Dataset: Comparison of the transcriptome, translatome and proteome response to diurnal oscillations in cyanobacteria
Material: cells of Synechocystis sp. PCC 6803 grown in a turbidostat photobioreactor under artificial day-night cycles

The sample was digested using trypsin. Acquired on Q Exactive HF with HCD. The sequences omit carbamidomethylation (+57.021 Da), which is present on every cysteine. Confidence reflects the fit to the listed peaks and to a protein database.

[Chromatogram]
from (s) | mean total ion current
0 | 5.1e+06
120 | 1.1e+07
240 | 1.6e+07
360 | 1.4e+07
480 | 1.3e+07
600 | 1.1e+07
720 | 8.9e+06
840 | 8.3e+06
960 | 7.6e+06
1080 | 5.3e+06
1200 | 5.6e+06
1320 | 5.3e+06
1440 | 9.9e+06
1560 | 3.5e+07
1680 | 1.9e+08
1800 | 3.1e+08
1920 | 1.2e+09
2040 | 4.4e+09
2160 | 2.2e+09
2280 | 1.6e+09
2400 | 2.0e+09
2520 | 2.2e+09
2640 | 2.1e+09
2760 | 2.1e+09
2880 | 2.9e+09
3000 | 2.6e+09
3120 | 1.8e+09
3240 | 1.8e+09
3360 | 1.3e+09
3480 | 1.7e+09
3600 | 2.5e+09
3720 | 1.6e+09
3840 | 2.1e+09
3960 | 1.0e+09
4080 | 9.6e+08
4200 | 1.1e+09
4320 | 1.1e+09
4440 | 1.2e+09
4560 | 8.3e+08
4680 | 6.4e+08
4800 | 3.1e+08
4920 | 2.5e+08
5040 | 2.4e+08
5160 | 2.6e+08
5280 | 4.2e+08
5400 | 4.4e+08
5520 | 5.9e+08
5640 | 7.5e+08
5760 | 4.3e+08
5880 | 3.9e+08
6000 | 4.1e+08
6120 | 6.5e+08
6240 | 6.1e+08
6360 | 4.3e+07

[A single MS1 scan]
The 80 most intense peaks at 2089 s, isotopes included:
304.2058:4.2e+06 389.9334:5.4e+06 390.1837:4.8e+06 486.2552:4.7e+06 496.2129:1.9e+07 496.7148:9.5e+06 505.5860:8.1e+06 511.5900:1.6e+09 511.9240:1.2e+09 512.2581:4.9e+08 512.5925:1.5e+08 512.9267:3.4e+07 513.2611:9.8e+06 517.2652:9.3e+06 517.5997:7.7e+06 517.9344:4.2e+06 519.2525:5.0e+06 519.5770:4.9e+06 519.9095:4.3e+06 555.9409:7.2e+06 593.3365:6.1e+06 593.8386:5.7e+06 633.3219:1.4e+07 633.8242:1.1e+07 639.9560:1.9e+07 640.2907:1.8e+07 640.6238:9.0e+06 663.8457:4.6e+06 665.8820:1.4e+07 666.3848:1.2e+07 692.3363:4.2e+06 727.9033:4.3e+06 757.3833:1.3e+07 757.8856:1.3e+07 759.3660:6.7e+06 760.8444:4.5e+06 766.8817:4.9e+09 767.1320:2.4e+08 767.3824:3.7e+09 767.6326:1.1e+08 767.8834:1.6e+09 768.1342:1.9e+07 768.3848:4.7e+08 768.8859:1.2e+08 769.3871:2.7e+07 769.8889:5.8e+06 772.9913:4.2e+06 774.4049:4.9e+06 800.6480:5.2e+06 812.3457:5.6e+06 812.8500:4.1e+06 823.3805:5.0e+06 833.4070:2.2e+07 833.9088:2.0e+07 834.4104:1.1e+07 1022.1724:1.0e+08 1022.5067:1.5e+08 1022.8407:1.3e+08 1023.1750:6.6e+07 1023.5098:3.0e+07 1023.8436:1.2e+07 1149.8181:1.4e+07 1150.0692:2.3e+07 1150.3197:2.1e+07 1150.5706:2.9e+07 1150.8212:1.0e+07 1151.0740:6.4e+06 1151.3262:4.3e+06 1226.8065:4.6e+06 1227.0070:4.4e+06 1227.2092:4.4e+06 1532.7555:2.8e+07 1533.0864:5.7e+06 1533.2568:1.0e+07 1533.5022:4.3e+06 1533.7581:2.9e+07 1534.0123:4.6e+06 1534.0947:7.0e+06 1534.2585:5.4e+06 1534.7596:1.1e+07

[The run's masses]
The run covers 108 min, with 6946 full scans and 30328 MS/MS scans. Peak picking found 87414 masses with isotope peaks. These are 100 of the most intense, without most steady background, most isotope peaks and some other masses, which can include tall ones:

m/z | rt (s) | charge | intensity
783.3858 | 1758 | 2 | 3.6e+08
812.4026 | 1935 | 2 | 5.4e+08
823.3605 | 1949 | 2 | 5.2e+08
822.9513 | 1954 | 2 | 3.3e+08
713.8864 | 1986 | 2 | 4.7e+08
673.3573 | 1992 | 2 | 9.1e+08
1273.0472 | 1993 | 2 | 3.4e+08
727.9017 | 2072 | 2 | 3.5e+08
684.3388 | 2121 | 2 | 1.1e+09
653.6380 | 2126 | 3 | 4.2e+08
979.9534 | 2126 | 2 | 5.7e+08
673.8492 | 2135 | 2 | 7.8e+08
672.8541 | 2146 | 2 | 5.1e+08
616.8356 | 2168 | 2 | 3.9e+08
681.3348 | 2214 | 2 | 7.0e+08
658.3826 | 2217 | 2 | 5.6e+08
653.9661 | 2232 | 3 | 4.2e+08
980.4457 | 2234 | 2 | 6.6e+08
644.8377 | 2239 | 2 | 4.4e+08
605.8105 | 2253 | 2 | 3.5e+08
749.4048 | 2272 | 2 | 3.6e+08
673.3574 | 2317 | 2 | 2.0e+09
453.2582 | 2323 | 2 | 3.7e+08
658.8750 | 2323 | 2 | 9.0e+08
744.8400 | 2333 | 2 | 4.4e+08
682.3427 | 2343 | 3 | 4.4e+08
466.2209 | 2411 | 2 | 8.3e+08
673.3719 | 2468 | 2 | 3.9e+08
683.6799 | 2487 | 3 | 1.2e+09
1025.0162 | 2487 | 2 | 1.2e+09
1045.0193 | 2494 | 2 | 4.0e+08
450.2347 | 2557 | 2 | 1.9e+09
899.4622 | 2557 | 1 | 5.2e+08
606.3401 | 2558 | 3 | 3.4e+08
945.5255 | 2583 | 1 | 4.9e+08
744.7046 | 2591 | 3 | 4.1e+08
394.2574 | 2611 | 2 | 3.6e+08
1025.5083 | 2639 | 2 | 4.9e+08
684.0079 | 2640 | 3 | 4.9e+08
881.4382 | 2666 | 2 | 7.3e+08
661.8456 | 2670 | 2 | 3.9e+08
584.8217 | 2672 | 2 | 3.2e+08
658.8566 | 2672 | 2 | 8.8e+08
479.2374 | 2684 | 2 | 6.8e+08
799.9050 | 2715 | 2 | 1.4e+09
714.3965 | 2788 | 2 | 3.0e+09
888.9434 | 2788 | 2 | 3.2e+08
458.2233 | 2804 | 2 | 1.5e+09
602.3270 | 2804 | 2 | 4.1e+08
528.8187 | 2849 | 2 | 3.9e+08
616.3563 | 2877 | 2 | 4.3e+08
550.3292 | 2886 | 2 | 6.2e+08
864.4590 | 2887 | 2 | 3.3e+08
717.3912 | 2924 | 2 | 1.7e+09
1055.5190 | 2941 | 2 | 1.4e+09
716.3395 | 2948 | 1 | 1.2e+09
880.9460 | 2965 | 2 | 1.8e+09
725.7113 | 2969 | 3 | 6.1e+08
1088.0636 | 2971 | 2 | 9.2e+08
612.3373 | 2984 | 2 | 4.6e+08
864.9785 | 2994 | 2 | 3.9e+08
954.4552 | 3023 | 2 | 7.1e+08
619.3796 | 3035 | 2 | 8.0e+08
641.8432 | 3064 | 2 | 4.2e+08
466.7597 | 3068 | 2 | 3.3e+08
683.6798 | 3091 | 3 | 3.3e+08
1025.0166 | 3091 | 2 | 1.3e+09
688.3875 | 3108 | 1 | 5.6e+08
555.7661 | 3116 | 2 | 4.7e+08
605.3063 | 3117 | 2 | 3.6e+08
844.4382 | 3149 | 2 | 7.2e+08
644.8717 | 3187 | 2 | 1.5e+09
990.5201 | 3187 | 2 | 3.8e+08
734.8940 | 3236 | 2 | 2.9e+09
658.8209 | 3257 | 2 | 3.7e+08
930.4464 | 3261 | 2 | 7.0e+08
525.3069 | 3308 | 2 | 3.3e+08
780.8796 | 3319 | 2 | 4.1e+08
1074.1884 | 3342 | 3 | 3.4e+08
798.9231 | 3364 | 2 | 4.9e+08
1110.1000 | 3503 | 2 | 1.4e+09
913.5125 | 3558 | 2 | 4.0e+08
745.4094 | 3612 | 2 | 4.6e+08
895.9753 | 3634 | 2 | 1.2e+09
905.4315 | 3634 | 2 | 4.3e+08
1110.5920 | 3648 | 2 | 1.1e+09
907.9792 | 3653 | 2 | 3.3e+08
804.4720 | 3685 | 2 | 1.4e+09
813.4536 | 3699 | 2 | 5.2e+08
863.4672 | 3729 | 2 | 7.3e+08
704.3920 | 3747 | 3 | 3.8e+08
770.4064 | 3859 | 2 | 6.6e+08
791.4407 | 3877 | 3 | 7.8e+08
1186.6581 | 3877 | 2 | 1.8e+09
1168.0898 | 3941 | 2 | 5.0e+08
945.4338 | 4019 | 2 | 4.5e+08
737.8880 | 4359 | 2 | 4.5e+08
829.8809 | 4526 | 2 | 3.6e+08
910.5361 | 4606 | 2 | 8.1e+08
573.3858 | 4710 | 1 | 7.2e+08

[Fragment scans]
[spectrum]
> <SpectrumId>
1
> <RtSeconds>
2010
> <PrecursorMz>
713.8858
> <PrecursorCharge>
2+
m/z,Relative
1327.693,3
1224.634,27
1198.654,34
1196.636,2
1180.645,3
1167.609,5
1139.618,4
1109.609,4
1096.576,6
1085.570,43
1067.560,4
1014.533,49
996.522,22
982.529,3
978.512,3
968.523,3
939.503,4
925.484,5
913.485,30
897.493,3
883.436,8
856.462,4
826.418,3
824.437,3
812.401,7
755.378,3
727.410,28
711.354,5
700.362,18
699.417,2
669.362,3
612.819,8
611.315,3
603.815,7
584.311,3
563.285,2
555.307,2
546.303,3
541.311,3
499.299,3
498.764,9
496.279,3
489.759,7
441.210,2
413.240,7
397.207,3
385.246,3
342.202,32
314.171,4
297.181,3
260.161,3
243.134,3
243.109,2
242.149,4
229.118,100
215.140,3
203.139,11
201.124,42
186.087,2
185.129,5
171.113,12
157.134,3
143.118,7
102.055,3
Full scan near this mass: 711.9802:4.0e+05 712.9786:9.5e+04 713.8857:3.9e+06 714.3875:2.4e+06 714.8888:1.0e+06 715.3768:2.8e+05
Marked peaks:
| m/z | ion |
|---|---|
| 203.139 | y2 |
| 260.161 | y3 |
| 700.362 | y8 |
| 856.462 | y9 |
| 913.485 | y10 |
| 1014.533 | y11 |
| 1085.570 | y12 |
| 1198.654 | y13 |
| 1327.693 | y14 |
| 229.118 | b2 |
| 342.202 | b3 |
| 413.240 | b4 |
| 727.410 | b7 |
| 982.529 | b10 |
| 1096.576 | b11 |
| 1167.609 | b12 |
| 584.311 | b12(2+) |
| 1224.634 | b13 |
| 612.819 | b13(2+) |
| 669.362 | b14(2+) |
| 185.129 | y2-H2O |
| 242.149 | y3-H2O |
| 996.522 | y11-H2O |
| 498.764 | y11-H2O(2+) |
| 1067.560 | y12-H2O |
| 1180.645 | y13-H2O |
| 496.279 | b5-H2O |
| 603.815 | b13-H2O(2+) |
| 201.124 | a2 |
| 385.246 | a4 |
| 699.417 | a7 |
| 1139.618 | a12 |
| 1196.636 | a13 |
| 143.118 | int(GL-CO) |
| 171.113 | int(GL) |
| 186.087 | int(NA) |
| 215.140 | int(EL-CO) |
| 243.109 | int(NAG) |
| 243.134 | int(EL) |
| 314.171 | int(ELA) |
| 441.210 | int(PGTNA) |
| 102.055 | E immonium |
Assignment: VELATGRPGTNAGLA
Estimated probability: 0.99
From: Phycobilisome 7.8 kDa linker polypeptide, allophycocyanin-associated, core (apcC, Q01950)

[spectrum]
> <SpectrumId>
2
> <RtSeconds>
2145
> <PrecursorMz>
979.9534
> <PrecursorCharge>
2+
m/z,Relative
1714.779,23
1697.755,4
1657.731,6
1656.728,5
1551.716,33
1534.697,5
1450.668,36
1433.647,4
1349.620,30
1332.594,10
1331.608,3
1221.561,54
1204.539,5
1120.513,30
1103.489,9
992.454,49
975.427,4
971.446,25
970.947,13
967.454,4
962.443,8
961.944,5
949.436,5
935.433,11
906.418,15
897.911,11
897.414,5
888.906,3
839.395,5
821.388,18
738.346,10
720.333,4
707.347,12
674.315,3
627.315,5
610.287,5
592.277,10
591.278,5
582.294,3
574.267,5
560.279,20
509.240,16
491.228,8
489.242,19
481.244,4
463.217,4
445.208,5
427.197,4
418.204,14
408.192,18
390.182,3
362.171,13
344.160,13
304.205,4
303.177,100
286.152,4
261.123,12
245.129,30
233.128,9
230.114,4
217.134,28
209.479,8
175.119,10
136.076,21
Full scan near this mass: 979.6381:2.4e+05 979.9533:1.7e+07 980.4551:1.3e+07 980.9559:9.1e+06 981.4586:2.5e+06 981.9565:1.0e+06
Marked peaks:
| m/z | ion |
|---|---|
| 175.119 | y1 |
| 303.177 | y2 |
| 418.204 | y3 |
| 489.242 | y4 |
| 560.279 | y5 |
| 707.347 | y6 |
| 821.388 | y7 |
| 935.433 | y8 |
| 992.454 | y9 |
| 1120.513 | y10 |
| 1221.561 | y11 |
| 1349.620 | y12 |
| 1450.668 | y13 |
| 1551.716 | y14 |
| 1714.779 | y15 |
| 906.418 | y16(2+) |
| 245.129 | b2 |
| 408.192 | b3 |
| 509.240 | b4 |
| 610.287 | b5 |
| 738.346 | b6 |
| 839.395 | b7 |
| 967.454 | b8 |
| 1656.728 | b15 |
| 286.152 | y2-NH3 |
| 975.427 | y9-NH3 |
| 1103.489 | y10-NH3 |
| 1204.539 | y11-NH3 |
| 1331.608 | y12-H2O |
| 1332.594 | y12-NH3 |
| 1433.647 | y13-NH3 |
| 1534.697 | y14-NH3 |
| 1697.755 | y15-NH3 |
| 897.414 | y16-H2O(2+) |
| 897.911 | y16-NH3(2+) |
| 390.182 | b3-H2O |
| 491.228 | b4-H2O |
| 592.277 | b5-H2O |
| 720.333 | b6-H2O |
| 949.436 | b8-H2O |
| 217.134 | a2 |
| 481.244 | a4 |
| 582.294 | a5 |
| 970.947 | parent-H2O(2+) |
| 971.446 | parent-NH3(2+) |
| 230.114 | int(TQ) |
| 233.128 | int(PY-CO) |
| 261.123 | int(PY) |
| 344.160 | int(PYT-H2O) |
| 362.171 | int(PYT) |
| 463.217 | int(PYTT) |
| 591.278 | int(PYTTQ) |
| 136.076 | Y immonium |
| 1657.731 | b15 13C |
Assignment: FPYTTQTQGNNFAADQR
Estimated probability: 0.99
From: C-phycocyanin alpha subunit (cpcA, Q54715)

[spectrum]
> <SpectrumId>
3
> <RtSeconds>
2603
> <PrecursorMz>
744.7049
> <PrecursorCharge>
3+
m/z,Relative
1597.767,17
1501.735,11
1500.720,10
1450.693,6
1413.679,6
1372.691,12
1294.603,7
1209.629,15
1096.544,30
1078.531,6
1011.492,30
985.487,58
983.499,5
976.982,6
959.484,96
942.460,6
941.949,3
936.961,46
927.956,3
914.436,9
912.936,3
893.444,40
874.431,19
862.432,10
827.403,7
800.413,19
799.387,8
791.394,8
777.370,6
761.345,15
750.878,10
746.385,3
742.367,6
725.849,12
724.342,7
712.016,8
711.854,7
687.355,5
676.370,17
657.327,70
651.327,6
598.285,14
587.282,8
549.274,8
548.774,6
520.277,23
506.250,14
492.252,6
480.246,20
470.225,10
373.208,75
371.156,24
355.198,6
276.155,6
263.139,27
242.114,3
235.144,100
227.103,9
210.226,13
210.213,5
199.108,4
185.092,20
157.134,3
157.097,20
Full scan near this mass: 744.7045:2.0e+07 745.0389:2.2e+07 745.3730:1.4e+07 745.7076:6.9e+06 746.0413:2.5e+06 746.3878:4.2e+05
Marked peaks:
| m/z | ion |
|---|---|
| 276.155 | y2 |
| 373.208 | y3 |
| 520.277 | y4 |
| 676.370 | y6 |
| 791.394 | y7 |
| 862.432 | y8 |
| 959.484 | y9 |
| 480.246 | y9(2+) |
| 1096.544 | y10 |
| 548.774 | y10(2+) |
| 1209.629 | y11 |
| 1372.691 | y12 |
| 750.878 | y13(2+) |
| 800.413 | y14(2+) |
| 893.444 | y16(2+) |
| 936.961 | y17(2+) |
| 985.487 | y18(2+) |
| 657.327 | y18(3+) |
| 263.139 | b2 |
| 355.198 | y3-H2O |
| 942.460 | y9-NH3 |
| 1078.531 | y10-H2O |
| 742.367 | y13-NH3(2+) |
| 927.956 | y17-H2O(2+) |
| 976.982 | y18-NH3(2+) |
| 235.144 | a2 |
| 157.097 | int(GV) |
| 185.092 | int(PS) |
| 199.108 | int(PE-CO) |
| 227.103 | int(PE) |
| 242.114 | int(PSG) |
| 371.156 | int(PSGE) |
| 470.225 | int(PSGEV) |
| 587.282 | int(PADGVF) |
| 598.285 | int(PSGEVQ) |
| 549.274 | y10(2+) 13C |
Assignment: VYPSGEVQYLHPADGVFPEK
Estimated probability: 0.99
From: Photosystem I reaction center subunit II (psaD, P19569)

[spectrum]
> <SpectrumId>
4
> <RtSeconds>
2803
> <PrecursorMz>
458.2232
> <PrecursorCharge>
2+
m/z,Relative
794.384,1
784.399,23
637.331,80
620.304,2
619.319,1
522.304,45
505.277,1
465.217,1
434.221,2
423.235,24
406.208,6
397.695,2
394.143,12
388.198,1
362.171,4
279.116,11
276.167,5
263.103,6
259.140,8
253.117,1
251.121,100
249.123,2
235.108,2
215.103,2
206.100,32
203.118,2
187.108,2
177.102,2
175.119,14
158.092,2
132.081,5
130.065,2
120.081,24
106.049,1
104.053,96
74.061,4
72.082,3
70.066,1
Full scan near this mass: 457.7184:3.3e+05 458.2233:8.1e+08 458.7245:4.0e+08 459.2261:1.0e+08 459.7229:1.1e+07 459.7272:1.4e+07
Marked peaks:
| m/z | ion |
|---|---|
| 175.119 | y1 |
| 276.167 | y2 |
| 423.235 | y3 |
| 522.304 | y4 |
| 637.331 | y5 |
| 784.399 | y6 |
| 279.116 | b2 |
| 394.143 | b3 |
| 158.092 | y1-NH3 |
| 259.140 | y2-NH3 |
| 406.208 | y3-NH3 |
| 505.277 | y4-NH3 |
| 619.319 | y5-H2O |
| 620.304 | y5-NH3 |
| 251.121 | a2 |
| 187.108 | int(DV-CO) |
| 215.103 | int(DV) |
| 235.108 | int(FD-CO) |
| 249.123 | int(FT) |
| 263.103 | int(FD) |
| 362.171 | int(FDV) |
| 72.082 | V immonium |
| 74.061 | T immonium |
| 104.053 | M immonium |
| 120.081 | F immonium |
Assignment: MFDVFTR
Estimated probability: 0.99
From: C-phycocyanin beta subunit (cpcB, Q54714)

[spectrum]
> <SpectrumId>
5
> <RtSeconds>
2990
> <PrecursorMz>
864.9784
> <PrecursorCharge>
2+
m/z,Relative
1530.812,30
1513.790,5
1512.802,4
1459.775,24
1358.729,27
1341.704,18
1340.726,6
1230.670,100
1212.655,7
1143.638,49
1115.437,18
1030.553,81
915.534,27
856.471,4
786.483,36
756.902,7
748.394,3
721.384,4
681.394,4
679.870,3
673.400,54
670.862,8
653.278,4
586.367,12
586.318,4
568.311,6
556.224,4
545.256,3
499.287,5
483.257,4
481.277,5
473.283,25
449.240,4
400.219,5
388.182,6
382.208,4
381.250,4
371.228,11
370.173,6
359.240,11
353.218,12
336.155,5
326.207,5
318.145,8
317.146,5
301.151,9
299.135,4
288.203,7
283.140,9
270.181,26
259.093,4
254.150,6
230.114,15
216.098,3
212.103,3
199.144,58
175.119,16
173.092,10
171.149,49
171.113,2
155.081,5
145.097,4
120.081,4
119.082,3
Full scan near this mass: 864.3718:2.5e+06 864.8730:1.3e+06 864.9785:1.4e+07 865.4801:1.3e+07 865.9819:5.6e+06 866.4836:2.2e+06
Marked peaks:
| m/z | ion |
|---|---|
| 175.119 | y1 |
| 288.203 | y2 |
| 359.240 | y3 |
| 473.283 | y4 |
| 586.367 | y5 |
| 673.400 | y6 |
| 786.483 | y7 |
| 915.534 | y8 |
| 1030.553 | y9 |
| 1143.638 | y10 |
| 1230.670 | y11 |
| 1358.729 | y12 |
| 679.870 | y12(2+) |
| 1459.775 | y13 |
| 1530.812 | y14 |
| 199.144 | b2 |
| 270.181 | b3 |
| 371.228 | b4 |
| 499.287 | b5 |
| 586.318 | b6 |
| 1212.655 | y11-H2O |
| 1340.726 | y12-H2O |
| 1341.704 | y12-NH3 |
| 670.862 | y12-H2O(2+) |
| 721.384 | y13-H2O(2+) |
| 1512.802 | y14-H2O |
| 1513.790 | y14-NH3 |
| 756.902 | y14-H2O(2+) |
| 353.218 | b4-H2O |
| 481.277 | b5-H2O |
| 568.311 | b6-H2O |
| 681.394 | b7-H2O |
| 171.149 | a2 |
| 856.471 | parent-NH3(2+) |
| 145.097 | int(AT-CO) |
| 155.081 | int(AT-H2O) |
| 171.113 | int(VA) |
| 173.092 | int(AT) |
| 212.103 | int(TQ-H2O) |
| 216.098 | int(QS) |
| 230.114 | int(TQ) |
| 283.140 | int(ATQ-H2O) |
| 299.135 | int(TQS-H2O) |
| 301.151 | int(ATQ) |
| 317.146 | int(TQS) |
| 388.182 | int(ATQS) |
| 400.219 | int(VATQ) |
Assignment: VVATQSLDELSINAIR
Estimated probability: 0.99
From: Transketolase (tktA, P73282)

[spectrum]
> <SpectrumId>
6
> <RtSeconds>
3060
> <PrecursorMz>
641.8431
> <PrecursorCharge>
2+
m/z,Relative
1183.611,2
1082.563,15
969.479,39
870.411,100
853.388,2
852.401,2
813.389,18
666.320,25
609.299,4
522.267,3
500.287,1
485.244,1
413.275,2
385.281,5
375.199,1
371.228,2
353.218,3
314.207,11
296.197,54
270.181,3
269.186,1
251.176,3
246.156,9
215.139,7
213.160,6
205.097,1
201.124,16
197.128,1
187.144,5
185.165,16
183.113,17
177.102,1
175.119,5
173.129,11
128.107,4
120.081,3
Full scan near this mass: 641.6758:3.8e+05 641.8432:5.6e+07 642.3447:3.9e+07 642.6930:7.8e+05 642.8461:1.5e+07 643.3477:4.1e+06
Marked peaks:
| m/z | ion |
|---|---|
| 175.119 | y1 |
| 246.156 | y2 |
| 375.199 | y3 |
| 522.267 | y4 |
| 609.299 | y5 |
| 666.320 | y6 |
| 813.389 | y7 |
| 870.411 | y8 |
| 969.479 | y9 |
| 485.244 | y9(2+) |
| 1082.563 | y10 |
| 1183.611 | y11 |
| 201.124 | b2 |
| 314.207 | b3 |
| 413.275 | b4 |
| 852.401 | y8-H2O |
| 853.388 | y8-NH3 |
| 183.113 | b2-H2O |
| 296.197 | b3-H2O |
| 173.129 | a2 |
| 385.281 | a4 |
| 177.102 | int(GF-CO) |
| 185.165 | int(LV-CO) |
| 187.144 | int(TL-CO) |
| 197.128 | int(TL-H2O) |
| 205.097 | int(GF) |
| 213.160 | int(LV) |
| 215.139 | int(TL) |
| 270.181 | int(LVG) |
| 371.228 | int(TLVG) |
| 120.081 | F immonium |
Assignment: VTLVGFGSFEAR
Estimated probability: 0.99
From: DNA-binding protein HU (hup, P73418)

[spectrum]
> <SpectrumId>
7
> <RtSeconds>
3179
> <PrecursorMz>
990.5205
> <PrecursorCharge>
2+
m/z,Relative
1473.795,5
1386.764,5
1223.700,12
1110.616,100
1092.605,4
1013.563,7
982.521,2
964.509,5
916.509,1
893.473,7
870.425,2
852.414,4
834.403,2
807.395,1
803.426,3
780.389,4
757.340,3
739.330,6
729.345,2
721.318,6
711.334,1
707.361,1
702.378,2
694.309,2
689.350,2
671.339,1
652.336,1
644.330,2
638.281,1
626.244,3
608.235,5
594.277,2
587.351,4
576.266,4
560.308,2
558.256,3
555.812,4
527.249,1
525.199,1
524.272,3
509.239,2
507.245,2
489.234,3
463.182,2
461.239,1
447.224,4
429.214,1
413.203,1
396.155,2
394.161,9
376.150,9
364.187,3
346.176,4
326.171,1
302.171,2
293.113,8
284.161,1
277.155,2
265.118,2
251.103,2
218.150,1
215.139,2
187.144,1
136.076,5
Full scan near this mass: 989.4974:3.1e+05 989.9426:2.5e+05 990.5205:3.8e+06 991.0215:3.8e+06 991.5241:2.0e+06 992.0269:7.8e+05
Marked peaks:
| m/z | ion |
|---|---|
| 218.150 | y2 |
| 587.351 | y5 |
| 702.378 | y6 |
| 803.426 | y7 |
| 916.509 | y8 |
| 1013.563 | y9 |
| 1110.616 | y10 |
| 555.812 | y10(2+) |
| 1223.700 | y11 |
| 1386.764 | y12 |
| 1473.795 | y13 |
| 293.113 | b2 |
| 394.161 | b3 |
| 507.245 | b4 |
| 594.277 | b5 |
| 757.340 | b6 |
| 870.425 | b7 |
| 1092.605 | y10-H2O |
| 376.150 | b3-H2O |
| 489.234 | b4-H2O |
| 576.266 | b5-H2O |
| 739.330 | b6-H2O |
| 852.414 | b7-H2O |
| 265.118 | a2 |
| 729.345 | a6 |
| 187.144 | int(TL-CO) |
| 215.139 | int(TL) |
| 251.103 | int(SY) |
| 277.155 | int(YL) |
| 284.161 | int(TLS-H2O) |
| 302.171 | int(TLS) |
| 346.176 | int(LSY-H2O) |
| 364.187 | int(LSY) |
| 461.239 | int(SYLP) |
| 524.272 | int(PPLTD) |
| 136.076 | Y immonium |
Assignment: YETLSYLPPLTDQQIAK
Estimated probability: 0.99
From: Ribulose bisphosphate carboxylase small subunit (cbbS, P54206)

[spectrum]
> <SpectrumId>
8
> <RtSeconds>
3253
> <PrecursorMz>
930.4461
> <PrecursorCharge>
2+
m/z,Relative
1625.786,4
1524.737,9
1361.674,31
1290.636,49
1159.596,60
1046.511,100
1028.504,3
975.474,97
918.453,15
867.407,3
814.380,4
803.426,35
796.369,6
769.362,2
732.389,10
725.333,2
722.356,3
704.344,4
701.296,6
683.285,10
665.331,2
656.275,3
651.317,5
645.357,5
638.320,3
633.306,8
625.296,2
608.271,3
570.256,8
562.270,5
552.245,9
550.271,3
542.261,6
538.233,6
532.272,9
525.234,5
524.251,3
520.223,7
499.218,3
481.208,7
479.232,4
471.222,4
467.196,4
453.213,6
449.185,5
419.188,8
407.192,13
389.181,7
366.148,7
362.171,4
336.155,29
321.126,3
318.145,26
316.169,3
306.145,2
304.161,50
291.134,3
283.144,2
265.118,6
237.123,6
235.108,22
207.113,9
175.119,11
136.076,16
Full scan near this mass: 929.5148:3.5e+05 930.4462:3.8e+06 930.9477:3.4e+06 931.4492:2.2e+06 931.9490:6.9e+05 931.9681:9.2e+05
Marked peaks:
| m/z | ion |
|---|---|
| 175.119 | y1 |
| 304.161 | y2 |
| 419.188 | y3 |
| 532.272 | y4 |
| 645.357 | y5 |
| 732.389 | y6 |
| 803.426 | y7 |
| 918.453 | y8 |
| 975.474 | y9 |
| 1046.511 | y10 |
| 1159.596 | y11 |
| 1290.636 | y12 |
| 1361.674 | y13 |
| 1524.737 | y14 |
| 1625.786 | y15 |
| 235.108 | b2 |
| 336.155 | b3 |
| 499.218 | b4 |
| 570.256 | b5 |
| 701.296 | b6 |
| 814.380 | b7 |
| 479.232 | y9-H2O(2+) |
| 1028.504 | y10-H2O |
| 318.145 | b3-H2O |
| 481.208 | b4-H2O |
| 552.245 | b5-H2O |
| 683.285 | b6-H2O |
| 796.369 | b7-H2O |
| 867.407 | b8-H2O |
| 207.113 | a2 |
| 471.222 | a4 |
| 542.261 | a5 |
| 237.123 | int(TY-CO) |
| 265.118 | int(TY) |
| 316.169 | int(AML) |
| 366.148 | int(YAM) |
| 407.192 | int(ATYA) |
| 467.196 | int(TYAM) |
| 136.076 | Y immonium |
Assignment: YATYAMLAGDASILDER
Estimated probability: 0.99
From: Allophycocyanin beta chain (apcB, Q01952)

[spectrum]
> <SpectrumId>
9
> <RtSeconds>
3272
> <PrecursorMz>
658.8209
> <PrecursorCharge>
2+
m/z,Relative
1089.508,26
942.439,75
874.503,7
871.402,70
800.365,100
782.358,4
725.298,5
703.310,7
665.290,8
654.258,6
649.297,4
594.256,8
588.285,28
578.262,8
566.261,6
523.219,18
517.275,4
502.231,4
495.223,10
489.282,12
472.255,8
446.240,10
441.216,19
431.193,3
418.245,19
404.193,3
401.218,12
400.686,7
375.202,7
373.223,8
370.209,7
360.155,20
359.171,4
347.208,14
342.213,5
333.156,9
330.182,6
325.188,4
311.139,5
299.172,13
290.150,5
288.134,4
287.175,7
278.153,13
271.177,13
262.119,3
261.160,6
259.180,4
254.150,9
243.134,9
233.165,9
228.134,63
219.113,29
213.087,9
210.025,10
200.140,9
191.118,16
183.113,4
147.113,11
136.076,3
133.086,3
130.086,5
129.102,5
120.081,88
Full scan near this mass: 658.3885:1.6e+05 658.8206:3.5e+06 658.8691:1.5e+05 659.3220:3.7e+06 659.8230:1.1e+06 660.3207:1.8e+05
Marked peaks:
| m/z | ion |
|---|---|
| 147.113 | y1 |
| 278.153 | y2 |
| 441.216 | y3 |
| 588.285 | y4 |
| 703.310 | y5 |
| 800.365 | y6 |
| 400.686 | y6(2+) |
| 871.402 | y7 |
| 942.439 | y8 |
| 1089.508 | y9 |
| 228.134 | b3 |
| 375.202 | b4 |
| 446.240 | b5 |
| 517.275 | b6 |
| 129.102 | y1-H2O |
| 130.086 | y1-NH3 |
| 782.358 | y6-H2O |
| 200.140 | a3 |
| 347.208 | a4 |
| 418.245 | a5 |
| 489.282 | a6 |
| 191.118 | int(FA-CO) |
| 213.087 | int(PD) |
| 219.113 | int(FA) |
| 233.165 | int(LF-CO) |
| 261.160 | int(LF) |
| 290.150 | int(FAA) |
| 311.139 | int(FY) |
| 360.155 | int(PDF) |
| 431.193 | int(APDF) |
| 523.219 | int(PDFY) |
| 654.258 | int(PDFYM) |
| 120.081 | F immonium |
| 136.076 | Y immonium |
Assignment: GGLFAAPDFYMK
Estimated probability: 0.99
From: D-fructose 1,6-bisphosphatase class 2/sedoheptulose 1,7-bisphosphatase (slr2094, P73922)

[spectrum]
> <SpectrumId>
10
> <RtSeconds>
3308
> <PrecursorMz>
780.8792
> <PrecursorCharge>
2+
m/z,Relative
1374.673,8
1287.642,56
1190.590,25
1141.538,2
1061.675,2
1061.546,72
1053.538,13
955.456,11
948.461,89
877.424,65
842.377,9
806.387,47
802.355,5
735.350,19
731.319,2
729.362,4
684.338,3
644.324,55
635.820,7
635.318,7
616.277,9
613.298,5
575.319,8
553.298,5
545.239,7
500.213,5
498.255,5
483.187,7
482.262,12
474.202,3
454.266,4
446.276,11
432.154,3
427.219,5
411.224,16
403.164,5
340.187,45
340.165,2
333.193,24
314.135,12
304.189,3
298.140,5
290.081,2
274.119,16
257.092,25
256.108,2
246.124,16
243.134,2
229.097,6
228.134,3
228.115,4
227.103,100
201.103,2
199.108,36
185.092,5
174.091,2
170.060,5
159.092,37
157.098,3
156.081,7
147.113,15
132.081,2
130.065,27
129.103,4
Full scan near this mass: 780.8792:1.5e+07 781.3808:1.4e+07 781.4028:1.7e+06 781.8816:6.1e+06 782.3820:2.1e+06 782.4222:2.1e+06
Marked peaks:
| m/z | ion |
|---|---|
| 147.113 | y1 |
| 333.193 | y2 |
| 446.276 | y3 |
| 575.319 | y4 |
| 735.350 | y5 |
| 806.387 | y6 |
| 877.424 | y7 |
| 948.461 | y8 |
| 1061.546 | y9 |
| 1190.590 | y10 |
| 1287.642 | y11 |
| 644.324 | y11(2+) |
| 1374.673 | y12 |
| 274.119 | b2 |
| 500.213 | b4 |
| 613.298 | b5 |
| 684.338 | b6 |
| 129.103 | y1-H2O |
| 635.318 | y11-H2O(2+) |
| 256.108 | b2-H2O |
| 246.124 | a2 |
| 157.098 | int(SP-CO) |
| 185.092 | int(SP) |
| 199.108 | int(PE-CO) |
| 227.103 | int(PE) |
| 243.134 | int(EL) |
| 290.081 | int(CE) |
| 314.135 | int(SPE) |
| 340.187 | int(PEL) |
| 403.164 | int(CEL) |
| 411.224 | int(PELA) |
| 427.219 | int(SPEL) |
| 432.154 | int(AACE) |
| 474.202 | int(ACEL) |
| 482.262 | int(PELAA) |
| 553.298 | int(PELAAA) |
| 159.092 | W immonium |
| 635.820 | y11-H2O(2+) 13C |
Assignment: WSPELAAACELWK
Estimated probability: 0.99
From: Ribulose bisphosphate carboxylase large chain (cbbL, P54205)

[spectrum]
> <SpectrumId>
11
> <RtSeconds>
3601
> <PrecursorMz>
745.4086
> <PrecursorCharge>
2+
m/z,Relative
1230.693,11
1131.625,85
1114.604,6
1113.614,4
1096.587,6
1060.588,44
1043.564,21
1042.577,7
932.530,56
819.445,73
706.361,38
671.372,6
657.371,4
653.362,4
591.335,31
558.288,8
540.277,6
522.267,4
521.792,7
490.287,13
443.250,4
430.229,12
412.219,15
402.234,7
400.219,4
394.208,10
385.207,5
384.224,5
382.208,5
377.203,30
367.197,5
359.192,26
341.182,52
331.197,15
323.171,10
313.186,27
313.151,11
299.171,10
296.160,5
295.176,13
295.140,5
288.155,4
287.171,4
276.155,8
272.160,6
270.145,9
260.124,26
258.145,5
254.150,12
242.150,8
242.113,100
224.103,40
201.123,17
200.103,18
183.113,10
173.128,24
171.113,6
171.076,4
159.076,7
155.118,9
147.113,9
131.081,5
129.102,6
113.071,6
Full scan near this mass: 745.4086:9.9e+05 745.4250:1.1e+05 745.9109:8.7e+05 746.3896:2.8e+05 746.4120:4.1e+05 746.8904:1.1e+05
Marked peaks:
| m/z | ion |
|---|---|
| 147.113 | y1 |
| 276.155 | y2 |
| 377.203 | y3 |
| 490.287 | y4 |
| 591.335 | y5 |
| 706.361 | y6 |
| 819.445 | y7 |
| 932.530 | y8 |
| 1060.588 | y9 |
| 1131.625 | y10 |
| 1230.693 | y11 |
| 159.076 | b2 |
| 260.124 | b3 |
| 359.192 | b4 |
| 430.229 | b5 |
| 558.288 | b6 |
| 671.372 | b7 |
| 1113.614 | b11 |
| 129.102 | y1-H2O |
| 258.145 | y2-H2O |
| 1042.577 | y9-H2O |
| 1043.564 | y9-NH3 |
| 521.792 | y9-H2O(2+) |
| 1114.604 | y10-NH3 |
| 657.371 | y12-H2O(2+) |
| 242.113 | b3-H2O |
| 341.182 | b4-H2O |
| 412.219 | b5-H2O |
| 540.277 | b6-H2O |
| 653.362 | b7-H2O |
| 1096.587 | b11-NH3 |
| 131.081 | a2 |
| 331.197 | a4 |
| 402.234 | a5 |
| 171.113 | int(VA) |
| 173.128 | int(TV-CO) |
| 183.113 | int(TV-H2O) |
| 200.103 | int(AQ) |
| 201.123 | int(TV) |
| 242.150 | int(QI) |
| 254.150 | int(TVA-H2O) |
| 270.145 | int(STV-H2O) |
| 272.160 | int(TVA) |
| 288.155 | int(STV) |
| 299.171 | int(VAQ) |
| 313.186 | int(AQI) |
| 400.219 | int(TVAQ) |
| 443.250 | int(IIDT) |
Assignment: ASTVAQIIDTLTEK
Estimated probability: 0.99
From: ATP synthase subunit alpha (atpA, P27179)

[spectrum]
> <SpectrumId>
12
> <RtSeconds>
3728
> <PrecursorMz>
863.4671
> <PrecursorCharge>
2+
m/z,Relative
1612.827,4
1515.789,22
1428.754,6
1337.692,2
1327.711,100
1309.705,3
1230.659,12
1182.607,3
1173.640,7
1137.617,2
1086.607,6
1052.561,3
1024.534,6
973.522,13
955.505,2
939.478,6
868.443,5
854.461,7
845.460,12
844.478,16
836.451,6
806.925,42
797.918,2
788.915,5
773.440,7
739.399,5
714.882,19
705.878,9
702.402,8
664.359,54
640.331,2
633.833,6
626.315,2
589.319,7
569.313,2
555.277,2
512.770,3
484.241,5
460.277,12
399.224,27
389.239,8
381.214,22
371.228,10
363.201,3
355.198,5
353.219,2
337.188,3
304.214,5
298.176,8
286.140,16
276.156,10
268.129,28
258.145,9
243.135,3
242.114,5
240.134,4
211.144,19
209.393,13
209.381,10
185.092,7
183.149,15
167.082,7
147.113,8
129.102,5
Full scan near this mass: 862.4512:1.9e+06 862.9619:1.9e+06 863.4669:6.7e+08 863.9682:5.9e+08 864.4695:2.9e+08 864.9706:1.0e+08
Marked peaks:
| m/z | ion |
|---|---|
| 147.113 | y1 |
| 276.156 | y2 |
| 389.239 | y3 |
| 460.277 | y4 |
| 589.319 | y5 |
| 702.402 | y6 |
| 773.440 | y7 |
| 844.478 | y8 |
| 973.522 | y9 |
| 1086.607 | y10 |
| 1173.640 | y11 |
| 1230.659 | y12 |
| 1327.711 | y13 |
| 664.359 | y13(2+) |
| 1428.754 | y14 |
| 714.882 | y14(2+) |
| 1515.789 | y15 |
| 806.925 | y16(2+) |
| 211.144 | b2 |
| 298.176 | b3 |
| 399.224 | b4 |
| 640.331 | b7 |
| 1024.534 | b11 |
| 1137.617 | b12 |
| 1337.692 | b14 |
| 129.102 | y1-H2O |
| 258.145 | y2-H2O |
| 371.228 | y3-H2O |
| 955.505 | y9-H2O |
| 1309.705 | y13-H2O |
| 705.878 | y14-H2O(2+) |
| 797.918 | y16-H2O(2+) |
| 381.214 | b4-H2O |
| 183.149 | a2 |
| 854.461 | parent-H2O(2+) |
| 167.082 | int(PS-H2O) |
| 185.092 | int(PS) |
| 242.114 | int(PGS) |
| 243.135 | int(LE) |
| 268.129 | int(PST-H2O) |
| 286.140 | int(PST) |
| 355.198 | int(PGSL) |
| 484.241 | int(PGSLE) |
| 555.277 | int(PGSLEA) |
Assignment: IPSTPGSLEAALEALEK
Estimated probability: 0.99
From: Glutamine synthetase (glnA, P77961)

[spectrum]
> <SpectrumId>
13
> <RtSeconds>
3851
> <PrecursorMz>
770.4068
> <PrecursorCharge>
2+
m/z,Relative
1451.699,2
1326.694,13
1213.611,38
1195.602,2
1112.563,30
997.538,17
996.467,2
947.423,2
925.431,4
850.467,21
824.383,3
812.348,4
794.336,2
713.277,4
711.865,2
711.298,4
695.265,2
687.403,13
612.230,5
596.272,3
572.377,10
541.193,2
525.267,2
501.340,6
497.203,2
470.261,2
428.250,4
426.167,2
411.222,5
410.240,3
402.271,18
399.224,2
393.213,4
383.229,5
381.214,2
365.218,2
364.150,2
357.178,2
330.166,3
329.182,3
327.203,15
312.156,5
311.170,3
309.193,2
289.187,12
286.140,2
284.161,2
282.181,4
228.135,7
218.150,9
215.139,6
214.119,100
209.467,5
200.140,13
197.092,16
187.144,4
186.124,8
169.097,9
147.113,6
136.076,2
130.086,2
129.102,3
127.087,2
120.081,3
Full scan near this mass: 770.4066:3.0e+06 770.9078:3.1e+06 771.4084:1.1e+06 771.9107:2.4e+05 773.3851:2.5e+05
Marked peaks:
| m/z | ion |
|---|---|
| 147.113 | y1 |
| 218.150 | y2 |
| 289.187 | y3 |
| 402.271 | y4 |
| 501.340 | y5 |
| 572.377 | y6 |
| 687.403 | y7 |
| 850.467 | y8 |
| 997.538 | y9 |
| 1112.563 | y10 |
| 1213.611 | y11 |
| 1326.694 | y12 |
| 214.119 | b2 |
| 327.203 | b3 |
| 428.250 | b4 |
| 129.102 | y1-H2O |
| 130.086 | y1-NH3 |
| 200.140 | y2-H2O |
| 1195.602 | y11-H2O |
| 711.865 | y13-H2O(2+) |
| 197.092 | b2-NH3 |
| 309.193 | b3-H2O |
| 410.240 | b4-H2O |
| 411.222 | b4-NH3 |
| 525.267 | b5-H2O |
| 186.124 | a2 |
| 187.144 | int(LT-CO) |
| 215.139 | int(LT) |
| 228.135 | int(NL) |
| 286.140 | int(DAV) |
| 311.170 | int(NLT-H2O) |
| 312.156 | int(LTD-H2O) |
| 329.182 | int(NLT) |
| 330.166 | int(LTD) |
| 364.150 | int(TDF) |
| 399.224 | int(DAVL) |
| 426.167 | int(DFY) |
| 497.203 | int(FYDA) |
| 541.193 | int(DFYD) |
| 120.081 | F immonium |
| 136.076 | Y immonium |
Assignment: VNLTDFYDAVLAAK
Estimated probability: 0.99
From: Sll0359 protein (sll0359, P74426)

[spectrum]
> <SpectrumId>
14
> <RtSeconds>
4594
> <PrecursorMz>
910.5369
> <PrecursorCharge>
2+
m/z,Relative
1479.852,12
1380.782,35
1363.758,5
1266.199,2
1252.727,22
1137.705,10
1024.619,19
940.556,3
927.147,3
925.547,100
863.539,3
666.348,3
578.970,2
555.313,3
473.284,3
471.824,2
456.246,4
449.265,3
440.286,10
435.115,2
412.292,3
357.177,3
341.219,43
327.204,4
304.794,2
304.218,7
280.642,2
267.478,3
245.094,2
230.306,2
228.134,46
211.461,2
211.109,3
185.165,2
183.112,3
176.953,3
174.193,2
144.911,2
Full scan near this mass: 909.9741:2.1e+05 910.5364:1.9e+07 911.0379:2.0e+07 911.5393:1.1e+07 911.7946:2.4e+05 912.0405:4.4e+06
Marked peaks:
| m/z | ion |
|---|---|
| 473.284 | y4 |
| 925.547 | y8 |
| 1024.619 | y9 |
| 1137.705 | y10 |
| 1252.727 | y11 |
| 1380.782 | y12 |
| 1479.852 | y13 |
| 228.134 | b2 |
| 341.219 | b3 |
| 440.286 | b4 |
| 1363.758 | y12-NH3 |
| 211.109 | b2-NH3 |
| 666.348 | b6-NH3 |
| 412.292 | a4 |
| 327.204 | int(NLV) |
| 357.177 | int(QDL) |
| 456.246 | int(LVQD) |
Assignment: INLVQDLVPILEQVAR
Estimated probability: 0.99
From: Chaperonin GroEL 1 (groEL1, Q05972)

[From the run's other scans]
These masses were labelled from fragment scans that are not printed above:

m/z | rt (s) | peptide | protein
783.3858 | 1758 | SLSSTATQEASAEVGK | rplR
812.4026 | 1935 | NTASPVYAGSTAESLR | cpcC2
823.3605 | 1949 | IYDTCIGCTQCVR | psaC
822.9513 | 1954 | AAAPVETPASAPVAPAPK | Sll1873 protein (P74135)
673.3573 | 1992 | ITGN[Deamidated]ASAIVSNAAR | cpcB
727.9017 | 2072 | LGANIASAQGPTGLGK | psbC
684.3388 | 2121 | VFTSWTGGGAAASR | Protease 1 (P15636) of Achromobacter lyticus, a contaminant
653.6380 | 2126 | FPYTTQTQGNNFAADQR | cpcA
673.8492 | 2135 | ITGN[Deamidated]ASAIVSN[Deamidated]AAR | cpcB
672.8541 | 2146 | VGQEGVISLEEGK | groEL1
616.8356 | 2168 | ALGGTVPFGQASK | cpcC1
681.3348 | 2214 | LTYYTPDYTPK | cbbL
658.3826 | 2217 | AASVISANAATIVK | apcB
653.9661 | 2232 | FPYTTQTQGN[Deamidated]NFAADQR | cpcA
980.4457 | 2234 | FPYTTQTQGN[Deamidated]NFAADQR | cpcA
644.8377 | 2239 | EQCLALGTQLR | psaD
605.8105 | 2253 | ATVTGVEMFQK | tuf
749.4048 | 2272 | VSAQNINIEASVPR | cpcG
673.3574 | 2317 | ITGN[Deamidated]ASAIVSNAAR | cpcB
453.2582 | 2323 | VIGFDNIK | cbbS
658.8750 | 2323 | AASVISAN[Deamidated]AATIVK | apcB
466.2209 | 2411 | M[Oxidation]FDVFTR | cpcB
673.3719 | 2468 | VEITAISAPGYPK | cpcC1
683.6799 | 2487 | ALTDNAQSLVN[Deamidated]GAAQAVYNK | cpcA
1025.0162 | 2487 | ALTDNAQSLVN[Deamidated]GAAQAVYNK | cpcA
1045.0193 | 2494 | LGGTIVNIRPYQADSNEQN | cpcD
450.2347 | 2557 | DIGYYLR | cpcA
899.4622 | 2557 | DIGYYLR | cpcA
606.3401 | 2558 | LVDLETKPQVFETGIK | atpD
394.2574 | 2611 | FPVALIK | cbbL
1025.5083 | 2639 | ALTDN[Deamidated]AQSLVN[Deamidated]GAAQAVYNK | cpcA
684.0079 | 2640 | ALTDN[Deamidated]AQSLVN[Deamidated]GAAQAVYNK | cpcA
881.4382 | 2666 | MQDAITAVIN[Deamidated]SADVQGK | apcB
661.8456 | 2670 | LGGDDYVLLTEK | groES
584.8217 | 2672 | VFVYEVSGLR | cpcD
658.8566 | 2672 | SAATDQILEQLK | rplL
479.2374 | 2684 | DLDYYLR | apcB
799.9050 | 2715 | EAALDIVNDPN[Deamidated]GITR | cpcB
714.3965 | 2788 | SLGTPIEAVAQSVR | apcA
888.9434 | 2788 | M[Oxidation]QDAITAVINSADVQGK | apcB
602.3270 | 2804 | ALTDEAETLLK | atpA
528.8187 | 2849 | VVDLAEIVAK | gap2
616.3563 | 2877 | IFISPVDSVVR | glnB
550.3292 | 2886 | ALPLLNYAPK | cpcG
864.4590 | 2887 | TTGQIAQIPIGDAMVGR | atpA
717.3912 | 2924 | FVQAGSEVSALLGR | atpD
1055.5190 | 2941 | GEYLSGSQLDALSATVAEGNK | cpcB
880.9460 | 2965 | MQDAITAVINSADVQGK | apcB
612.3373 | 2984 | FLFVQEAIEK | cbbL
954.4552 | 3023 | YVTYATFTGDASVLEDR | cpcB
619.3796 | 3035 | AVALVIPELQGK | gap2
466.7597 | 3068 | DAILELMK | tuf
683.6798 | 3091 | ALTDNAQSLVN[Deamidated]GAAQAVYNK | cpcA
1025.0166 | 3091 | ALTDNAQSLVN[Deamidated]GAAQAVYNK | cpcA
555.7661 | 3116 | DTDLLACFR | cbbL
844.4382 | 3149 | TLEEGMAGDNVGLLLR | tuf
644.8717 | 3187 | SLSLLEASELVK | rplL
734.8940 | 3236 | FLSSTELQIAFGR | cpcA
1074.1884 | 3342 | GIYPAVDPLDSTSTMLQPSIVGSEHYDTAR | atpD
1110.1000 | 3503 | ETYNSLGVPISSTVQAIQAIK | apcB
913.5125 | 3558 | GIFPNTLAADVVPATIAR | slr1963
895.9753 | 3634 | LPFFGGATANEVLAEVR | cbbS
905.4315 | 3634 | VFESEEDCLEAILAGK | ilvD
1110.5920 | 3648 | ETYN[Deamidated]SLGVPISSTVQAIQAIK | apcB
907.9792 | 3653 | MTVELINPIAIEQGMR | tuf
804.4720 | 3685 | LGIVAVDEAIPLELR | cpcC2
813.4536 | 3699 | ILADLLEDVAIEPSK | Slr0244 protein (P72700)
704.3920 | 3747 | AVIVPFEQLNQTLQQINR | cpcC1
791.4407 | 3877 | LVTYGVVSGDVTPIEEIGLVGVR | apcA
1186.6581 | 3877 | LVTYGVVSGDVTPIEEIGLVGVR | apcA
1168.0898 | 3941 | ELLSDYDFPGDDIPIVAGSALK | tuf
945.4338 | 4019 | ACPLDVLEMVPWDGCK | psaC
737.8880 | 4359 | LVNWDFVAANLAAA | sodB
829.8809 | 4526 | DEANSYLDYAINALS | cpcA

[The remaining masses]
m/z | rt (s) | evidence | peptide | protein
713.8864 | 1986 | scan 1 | VELATGRPGTNAGLA | apcC
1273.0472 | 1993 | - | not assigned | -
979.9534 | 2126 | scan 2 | FPYTTQTQGNNFAADQR | cpcA
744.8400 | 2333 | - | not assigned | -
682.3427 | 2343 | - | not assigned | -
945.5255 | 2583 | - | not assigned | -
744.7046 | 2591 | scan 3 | VYPSGEVQYLHPADGVFPEK | psaD
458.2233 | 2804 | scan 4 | MFDVFTR | cpcB
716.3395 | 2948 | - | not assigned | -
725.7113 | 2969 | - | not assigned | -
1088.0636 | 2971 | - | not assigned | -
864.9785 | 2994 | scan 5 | VVATQSLDELSINAIR | tktA
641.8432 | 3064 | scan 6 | VTLVGFGSFEAR | hup
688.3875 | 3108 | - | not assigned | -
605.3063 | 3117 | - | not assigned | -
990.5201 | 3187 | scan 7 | YETLSYLPPLTDQQIAK | cbbS
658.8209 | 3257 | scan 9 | GGLFAAPDFYMK | slr2094
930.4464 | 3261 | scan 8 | YATYAMLAGDASILDER | apcB
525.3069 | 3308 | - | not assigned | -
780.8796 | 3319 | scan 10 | WSPELAAACELWK | cbbL
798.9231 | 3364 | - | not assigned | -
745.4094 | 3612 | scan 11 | ASTVAQIIDTLTEK | atpA
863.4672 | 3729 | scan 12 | IPSTPGSLEAALEALEK | glnA
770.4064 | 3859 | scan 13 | VNLTDFYDAVLAAK | Sll0359 protein (P74426)
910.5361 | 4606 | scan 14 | INLVQDLVPILEQVAR | groEL1
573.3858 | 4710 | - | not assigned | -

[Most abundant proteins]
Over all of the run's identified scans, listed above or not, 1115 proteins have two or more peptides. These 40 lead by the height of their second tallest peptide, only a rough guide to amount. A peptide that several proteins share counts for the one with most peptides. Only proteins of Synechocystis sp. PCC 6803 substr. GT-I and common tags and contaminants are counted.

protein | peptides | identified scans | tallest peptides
C-phycocyanin alpha subunit (cpcA, Q54715) | 37 | 639 | 4.9e+09 2.9e+09 2.8e+09
Allophycocyanin alpha chain (apcA, Q01951) | 32 | 460 | 3.0e+09 1.8e+09 2.2e+08
C-phycocyanin beta subunit (cpcB, Q54714) | 46 | 666 | 2.0e+09 1.5e+09 1.4e+09
Allophycocyanin beta chain (apcB, Q01952) | 23 | 262 | 1.8e+09 1.4e+09 9.0e+08
Large ribosomal subunit protein bL12 (rplL, P23349) | 8 | 42 | 1.5e+09 8.8e+08 4.3e+07
Phycobilisome 32.1 kDa linker polypeptide, phycocyanin-associated, rod 2 (cpcC2, P73204) | 16 | 74 | 1.4e+09 5.4e+08 3.2e+08
Chaperonin GroEL 1 (groEL1, Q05972) | 37 | 179 | 8.1e+08 5.1e+08 2.7e+08
Elongation factor Tu (tuf, P74227) | 21 | 246 | 7.2e+08 5.0e+08 3.5e+08
Ribulose bisphosphate carboxylase large chain (cbbL, P54205) | 20 | 92 | 7.0e+08 4.7e+08 4.6e+08
Photosystem I iron-sulfur center (psaC, P32422) | 7 | 36 | 5.2e+08 4.5e+08 2.6e+07
ATP synthase subunit alpha (atpA, P27179) | 22 | 88 | 4.6e+08 4.1e+08 3.3e+08
Photosystem I reaction center subunit II (psaD, P19569) | 6 | 20 | 4.4e+08 4.1e+08 2.4e+07
Phycobilisome 32.1 kDa linker polypeptide, phycocyanin-associated, rod 1 (cpcC1, P73203) | 16 | 86 | 3.9e+08 3.9e+08 3.8e+08
Glyceraldehyde-3-phosphate dehydrogenase 2 (gap2, P80505) | 13 | 65 | 8.0e+08 3.9e+08 2.8e+08
Ribulose bisphosphate carboxylase small subunit (cbbS, P54206) | 11 | 42 | 1.2e+09 3.8e+08 3.7e+08
Phycobilisome rod-core linker polypeptide CpcG (cpcG, P73093) | 28 | 94 | 6.2e+08 3.6e+08 3.2e+08
ATP synthase subunit beta (atpD, P26527) | 38 | 181 | 1.7e+09 3.4e+08 3.4e+08
Phycobilisome 8.9 kDa linker polypeptide, phycocyanin-associated, rod (cpcD, P73202) | 10 | 60 | 4.0e+08 3.2e+08 1.8e+08
Phycobiliprotein ApcE (apcE, Q55544) | 49 | 143 | 3.1e+08 3.0e+08 3.0e+08
Chaperonin GroEL 2 (groEL2, P22034) | 18 | 63 | 3.2e+08 3.0e+08 2.7e+08
Phosphoglycerate kinase (pgk, P74421) | 15 | 43 | 2.7e+08 2.6e+08 1.9e+08
Superoxide dismutase [Fe] (sodB, P77968) | 10 | 67 | 4.5e+08 2.5e+08 1.4e+08
Thioredoxin (trxA, P52231) | 4 | 44 | 3.0e+08 2.1e+08 3.1e+07
Photosystem II CP43 reaction center protein (psbC, P09193) | 10 | 33 | 3.5e+08 2.1e+08 1.1e+08
Sll1130 protein (sll1130, P73488) | 5 | 15 | 1.9e+08 1.9e+08 1.4e+08
Transketolase (tktA, P73282) | 19 | 67 | 3.9e+08 1.8e+08 1.3e+08
Photosystem II extrinsic protein O (psbO, P10549) | 18 | 64 | 2.2e+08 1.6e+08 1.5e+08
Large ribosomal subunit protein uL1 (rplA, P36236) | 8 | 33 | 1.8e+08 1.6e+08 1.0e+08
Protein MrgA (mrgA, P73321) | 6 | 21 | 2.4e+08 1.6e+08 5.7e+07
D-fructose 1,6-bisphosphatase class 2/sedoheptulose 1,7-bisphosphatase (slr2094, P73922) | 15 | 129 | 3.7e+08 1.5e+08 1.9e+07
Phosphoribulokinase (prk, P37101) | 10 | 35 | 1.8e+08 1.5e+08 1.4e+08
Chaperone protein DnaK2 (dnaK2, P22358) | 25 | 63 | 2.1e+08 1.4e+08 1.1e+08
Orange carotenoid-binding protein (slr1963, P74102) | 16 | 52 | 4.0e+08 1.4e+08 9.5e+07
Elongation factor G 1 (fusA, P28371) | 23 | 54 | 3.0e+08 1.3e+08 7.9e+07
Fructose-bisphosphate aldolase class 2 (fbaA, Q55664) | 11 | 25 | 1.5e+08 1.3e+08 6.2e+07
Glutamine synthetase (glnA, P77961) | 22 | 83 | 7.3e+08 1.2e+08 1.1e+08
Enolase (eno, P77972) | 10 | 23 | 1.2e+08 1.0e+08 8.6e+07
Photosystem II extrinsic protein U (psbU, Q55332) | 5 | 28 | 2.2e+08 9.6e+07 4.0e+07
Large ribosomal subunit protein uL13 (rplM, P73294) | 5 | 9 | 1.2e+08 9.3e+07 3.4e+07
Nitrogen regulatory protein P-II (glnB, Q55247) | 4 | 25 | 4.3e+08 8.6e+07 1.0e+07

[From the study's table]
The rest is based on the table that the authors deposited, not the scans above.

**Protein abundance in Synechocystis sp. PCC 6803 cells grown under artificial day-night cycles (rows 1–191 of 1534)**

Synechocystis sp. PCC 6803 is a unicellular freshwater cyanobacterium used as a model for oxygenic photosynthesis. Cells were grown in a CO2-enriched turbidostat photobioreactor under a sinusoidal light day and a dark night, then sampled at five points from 1 h before sunrise to 1 h after sunset. Whole-cell lysates were digested and measured by label-free shotgun proteomics, and the time points are pooled here to describe the overall proteome.

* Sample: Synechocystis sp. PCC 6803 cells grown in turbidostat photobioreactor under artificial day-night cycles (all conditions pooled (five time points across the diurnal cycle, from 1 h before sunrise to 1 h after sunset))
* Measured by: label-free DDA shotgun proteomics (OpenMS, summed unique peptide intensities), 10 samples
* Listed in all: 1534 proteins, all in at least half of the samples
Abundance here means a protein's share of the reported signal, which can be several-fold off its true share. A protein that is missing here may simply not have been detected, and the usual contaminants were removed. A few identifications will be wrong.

gene_or_accession,protein_name,share (ppm)
cpcA,C-phycocyanin alpha subunit,140000
apcA,Allophycocyanin alpha chain,53000
cpcB,C-phycocyanin beta subunit,51000
apcB,Allophycocyanin beta chain,41000
atpD,ATP synthase subunit beta,28000
tuf,Elongation factor Tu,25000
cpcC1,"Phycobilisome 32.1 kDa linker polypeptide, phycocyanin-associated, rod 1",15000
apcE,Phycobiliprotein ApcE,13000
cbbL,Ribulose bisphosphate carboxylase large chain,13000
cbbS,Ribulose bisphosphate carboxylase small subunit,13000
cpcC2,"Phycobilisome 32.1 kDa linker polypeptide, phycocyanin-associated, rod 2",12000
atpA,ATP synthase subunit alpha,12000
groEL1,Chaperonin GroEL 1,12000
glnA,Glutamine synthetase,10000
cpcG,Phycobilisome rod-core linker polypeptide CpcG,10000
gap2,Glyceraldehyde-3-phosphate dehydrogenase 2,8600
rplL,Large ribosomal subunit protein bL12,8400
sodB,Superoxide dismutase [Fe],8100
sll1070,,7800
psaC,Photosystem I iron-sulfur center,7500
groEL2,Chaperonin GroEL 2,7500
psbO,Photosystem II extrinsic protein O,6800
cpcD,"Phycobilisome 8.9 kDa linker polypeptide, phycocyanin-associated, rod",6400
slr1963,Orange carotenoid-binding protein,5800
trxA,Thioredoxin,5700
apcC,"Phycobilisome 7.8 kDa linker polypeptide, allophycocyanin-associated, core",5500
psaD,Photosystem I reaction center subunit II,5000
psbV,Photosystem II extrinsic protein V,5000
psbU,Photosystem II extrinsic protein U,4700
sll1130,Sll1130 protein,4600
dnaK2,Chaperone protein DnaK2,4300
fusA,Elongation factor G 1,4200
glnB,Nitrogen regulatory protein P-II,4000
sll1873,Sll1873 protein,4000
rplA,Large ribosomal subunit protein uL1,3700
petE,Plastocyanin,3700
slr1198,Rehydrin,3600
psbC,Photosystem II CP43 reaction center protein,3600
psaA,Photosystem I P700 chlorophyll a apoprotein A1,3600
pnp,Polyribonucleotide nucleotidyltransferase,3500
serA,D-3-phosphoglycerate dehydrogenase,3500
petH,Ferredoxin--NADP reductase,3400
ilvC,Ketol-acid reductoisomerase (NADP(+)),3300
sll1721,,3200
eno,Enolase,3100
slr2094,"D-fructose 1,6-bisphosphatase class 2/sedoheptulose 1,7-bisphosphatase",3000
rpoC2,DNA-directed RNA polymerase subunit beta',3000
pgk,Phosphoglycerate kinase,3000
gnd,"6-phosphogluconate dehydrogenase, decarboxylating",2900
prk,Phosphoribulokinase,2800
apcD,Allophycocyanin subunit alpha-B,2800
sll0359,Sll0359 protein,2800
rpoB,DNA-directed RNA polymerase subunit beta,2700
slr0244,Slr0244 protein,2700
tig,Trigger factor,2600
sll0020,,2400
tsf,Elongation factor Ts,2400
psbQ,CyanoQ,2300
psbB,Photosystem II CP47 reaction center protein,2300
ccmM,Carboxysome assembly protein CcmM,2300
sll1559,Soluble hydrogenase 42 kD subunit,2200
argG,Argininosuccinate synthase,2200
rplR,Large ribosomal subunit protein uL18,2200
psaE,Photosystem I reaction center subunit IV,2200
lexA,Transcription regulator LexA,2100
petA,Cytochrome f,2100
sll1841,,2100
sll0430,,2000
slr1722,,2000
sll1762,Sll1762 protein,2000
sll0576,HrEpiB,1900
groES,Co-chaperonin GroES,1900
rpoA,DNA-directed RNA polymerase subunit alpha,1900
slr0552,Slr0552 protein,1800
rpsG,Small ribosomal subunit protein uS7,1800
sll1343,,1800
rplC,Large ribosomal subunit protein uL3,1800
vipp1,Membrane-associated protein Vipp1,1700
ahcY,Adenosylhomocysteinase,1700
psb28,Photosystem II reaction center Psb28 protein,1700
carB,Carbamoyl phosphate synthase large chain,1700
slr0559,,1700
gltB,Ferredoxin-dependent glutamate synthase 1,1700
rplE,Large ribosomal subunit protein uL5,1700
adk1,Adenylate kinase 1,1600
acnB,Aconitate hydratase B,1600
sll1621,Peroxiredoxin sll1621,1600
slr0483,Slr0483 protein,1600
slr1751,,1600
hemB,Delta-aminolevulinic acid dehydratase,1600
sll1536,,1500
rplJ,Large ribosomal subunit protein uL10,1500
sll0408,Putative thylakoid lumen peptidyl-prolyl cis-trans isomerase sll0408,1500
slr1855,Slr1855 protein,1500
mrgA,Protein MrgA,1500
ilvD,Dihydroxy-acid dehydratase,1400
rplF,Large ribosomal subunit protein uL6,1400
slr1020,,1400
apcF,Allophycocyanin subunit beta-18,1400
psaF,Photosystem I reaction center subunit III,1400
hemL,"Glutamate-1-semialdehyde 2,1-aminomutase",1300
slr0794,Cation or drug efflux system protein,1300
pgi,Glucose-6-phosphate isomerase,1300
nrtC,Nitrate import ATP-binding protein NrtC,1300
gatA,Glutamyl-tRNA(Gln) amidotransferase subunit A,1300
slr1251,Peptidyl-prolyl cis-trans isomerase slr1251,1300
drgA,Protein DrgA,1300
slr0924,Slr0924 protein,1300
slr0288,,1300
frr,Ribosome-recycling factor,1300
fusB,Elongation factor G 2,1300
sll0822,Sll0822 protein,1200
hup,DNA-binding protein HU,1200
atpH,ATP synthase subunit delta,1200
slr1617,Slr1617 protein,1200
slr0172,,1200
sll0726,,1200
gpx2,Hydroperoxy fatty acid reductase Gpx2,1200
slr1506,Slr1506 protein,1200
slr1128,Uncharacterized protein slr1128,1200
gltS,Ferredoxin-dependent glutamate synthase 2,1200
rpsH,Small ribosomal subunit protein uS8,1200
atpG,ATP synthase gamma chain,1100
rplI,Large ribosomal subunit protein bL9,1100
rps1A,Small ribosomal subunit protein bS1A,1100
hemC,Porphobilinogen deaminase,1100
clpR,Putative ATP-dependent Clp protease proteolytic subunit-like,1100
opcA,Putative OxPP cycle protein OpcA,1100
ccmK2,Carboxysome shell protein CcmK2,1100
infB,Translation initiation factor IF-2,1100
hemH,Ferrochelatase,1100
ppa,Inorganic pyrophosphatase,1100
rplO,Large ribosomal subunit protein uL15,1100
slr1780,Ycf54-like protein,1100
gmk,Guanylate kinase,1000
glgC,Glucose-1-phosphate adenylyltransferase,1000
glgB,"1,4-alpha-glucan branching enzyme GlgB",1000
rplN,Large ribosomal subunit protein uL14,1000
slr0063,,1000
rpsD,Small ribosomal subunit protein uS4,1000
dapL,LL-diaminopimelate aminotransferase,1000
sll0529,Sll0529 protein,1000
rpsT,Small ribosomal subunit protein bS20,990
argC,N-acetyl-gamma-glutamyl-phosphate reductase,960
rpmC,Large ribosomal subunit protein uL29,950
pheT,Phenylalanine--tRNA ligase beta subunit,940
metK,S-adenosylmethionine synthase,940
glyA,Serine hydroxymethyltransferase,920
slr1944,Slr1944 protein,910
hemF,Oxygen-dependent coproporphyrinogen-III oxidase,910
slr1160,Slr1160 protein,900
petC2,Cytochrome b6-f complex iron-sulfur subunit 2,900
rpoC1,DNA-directed RNA polymerase subunit gamma,900
slr0793,Slr0793 protein,890
fbaA,Fructose-bisphosphate aldolase class 2,890
purH,Bifunctional purine biosynthesis protein PurH,880
rpsE,Small ribosomal subunit protein uS5,880
sll1561,,880
rplM,Large ribosomal subunit protein uL13,870
sll1294,,870
rplT,Large ribosomal subunit protein bL20,870
sll1106,Sll1106 protein,860
tal,Transaldolase,850
sll1785,Sll1785 protein,840
sepF,Cell division protein SepF,840
purA,Adenylosuccinate synthetase,830
aspS,Aspartate--tRNA(Asp/Asn) ligase,830
bfrA,Bacterial ferritin,830
comB,Probable 2-phosphosulfolactate phosphatase,820
slr0821,Putative sulfur carrier protein slr0821,820
dxr,1-deoxy-D-xylulose 5-phosphate reductoisomerase,810
grpE,Protein GrpE,810
slr0161,,810
ftsZ,Cell division protein FtsZ,790
leuS,Leucine--tRNA ligase,790
gap1,Glyceraldehyde-3-phosphate dehydrogenase 1,790
sll1654,Universal stress protein Sll1654,790
sir,Sulfite reductase [ferredoxin],780
sll0180,Sll0180 protein,780
sll1027,,770
sll1583,,760
rpsB,Small ribosomal subunit protein uS2,760
slr0743,,760
slr0729,Thylakoid-associated protein slr0729,760
sll0837,Sll0837 protein,760
hemE,Uroporphyrinogen decarboxylase,750
rpsC,Small ribosomal subunit protein uS3,750
slr1367,,750
sll0735,Sll0735 protein,750
rpiA,Ribose-5-phosphate isomerase A,740
aroC,Chorismate synthase,740

The phycobilisome, the light-harvesting antenna of cyanobacteria, dominates the top of the list: phycocyanin (CpcA, CpcB), allophycocyanin (ApcA, ApcB) and several of their linker polypeptides. Close behind are ATP synthase subunits, elongation factor Tu, both RuBisCO subunits, GroEL chaperonins and photosystem I and II proteins. Because samples span day and night, these values average over the diurnal cycle. Values are each protein's share of total measured intensity, not absolute amounts. The ten samples are two per time point, all taken from a single cultivation.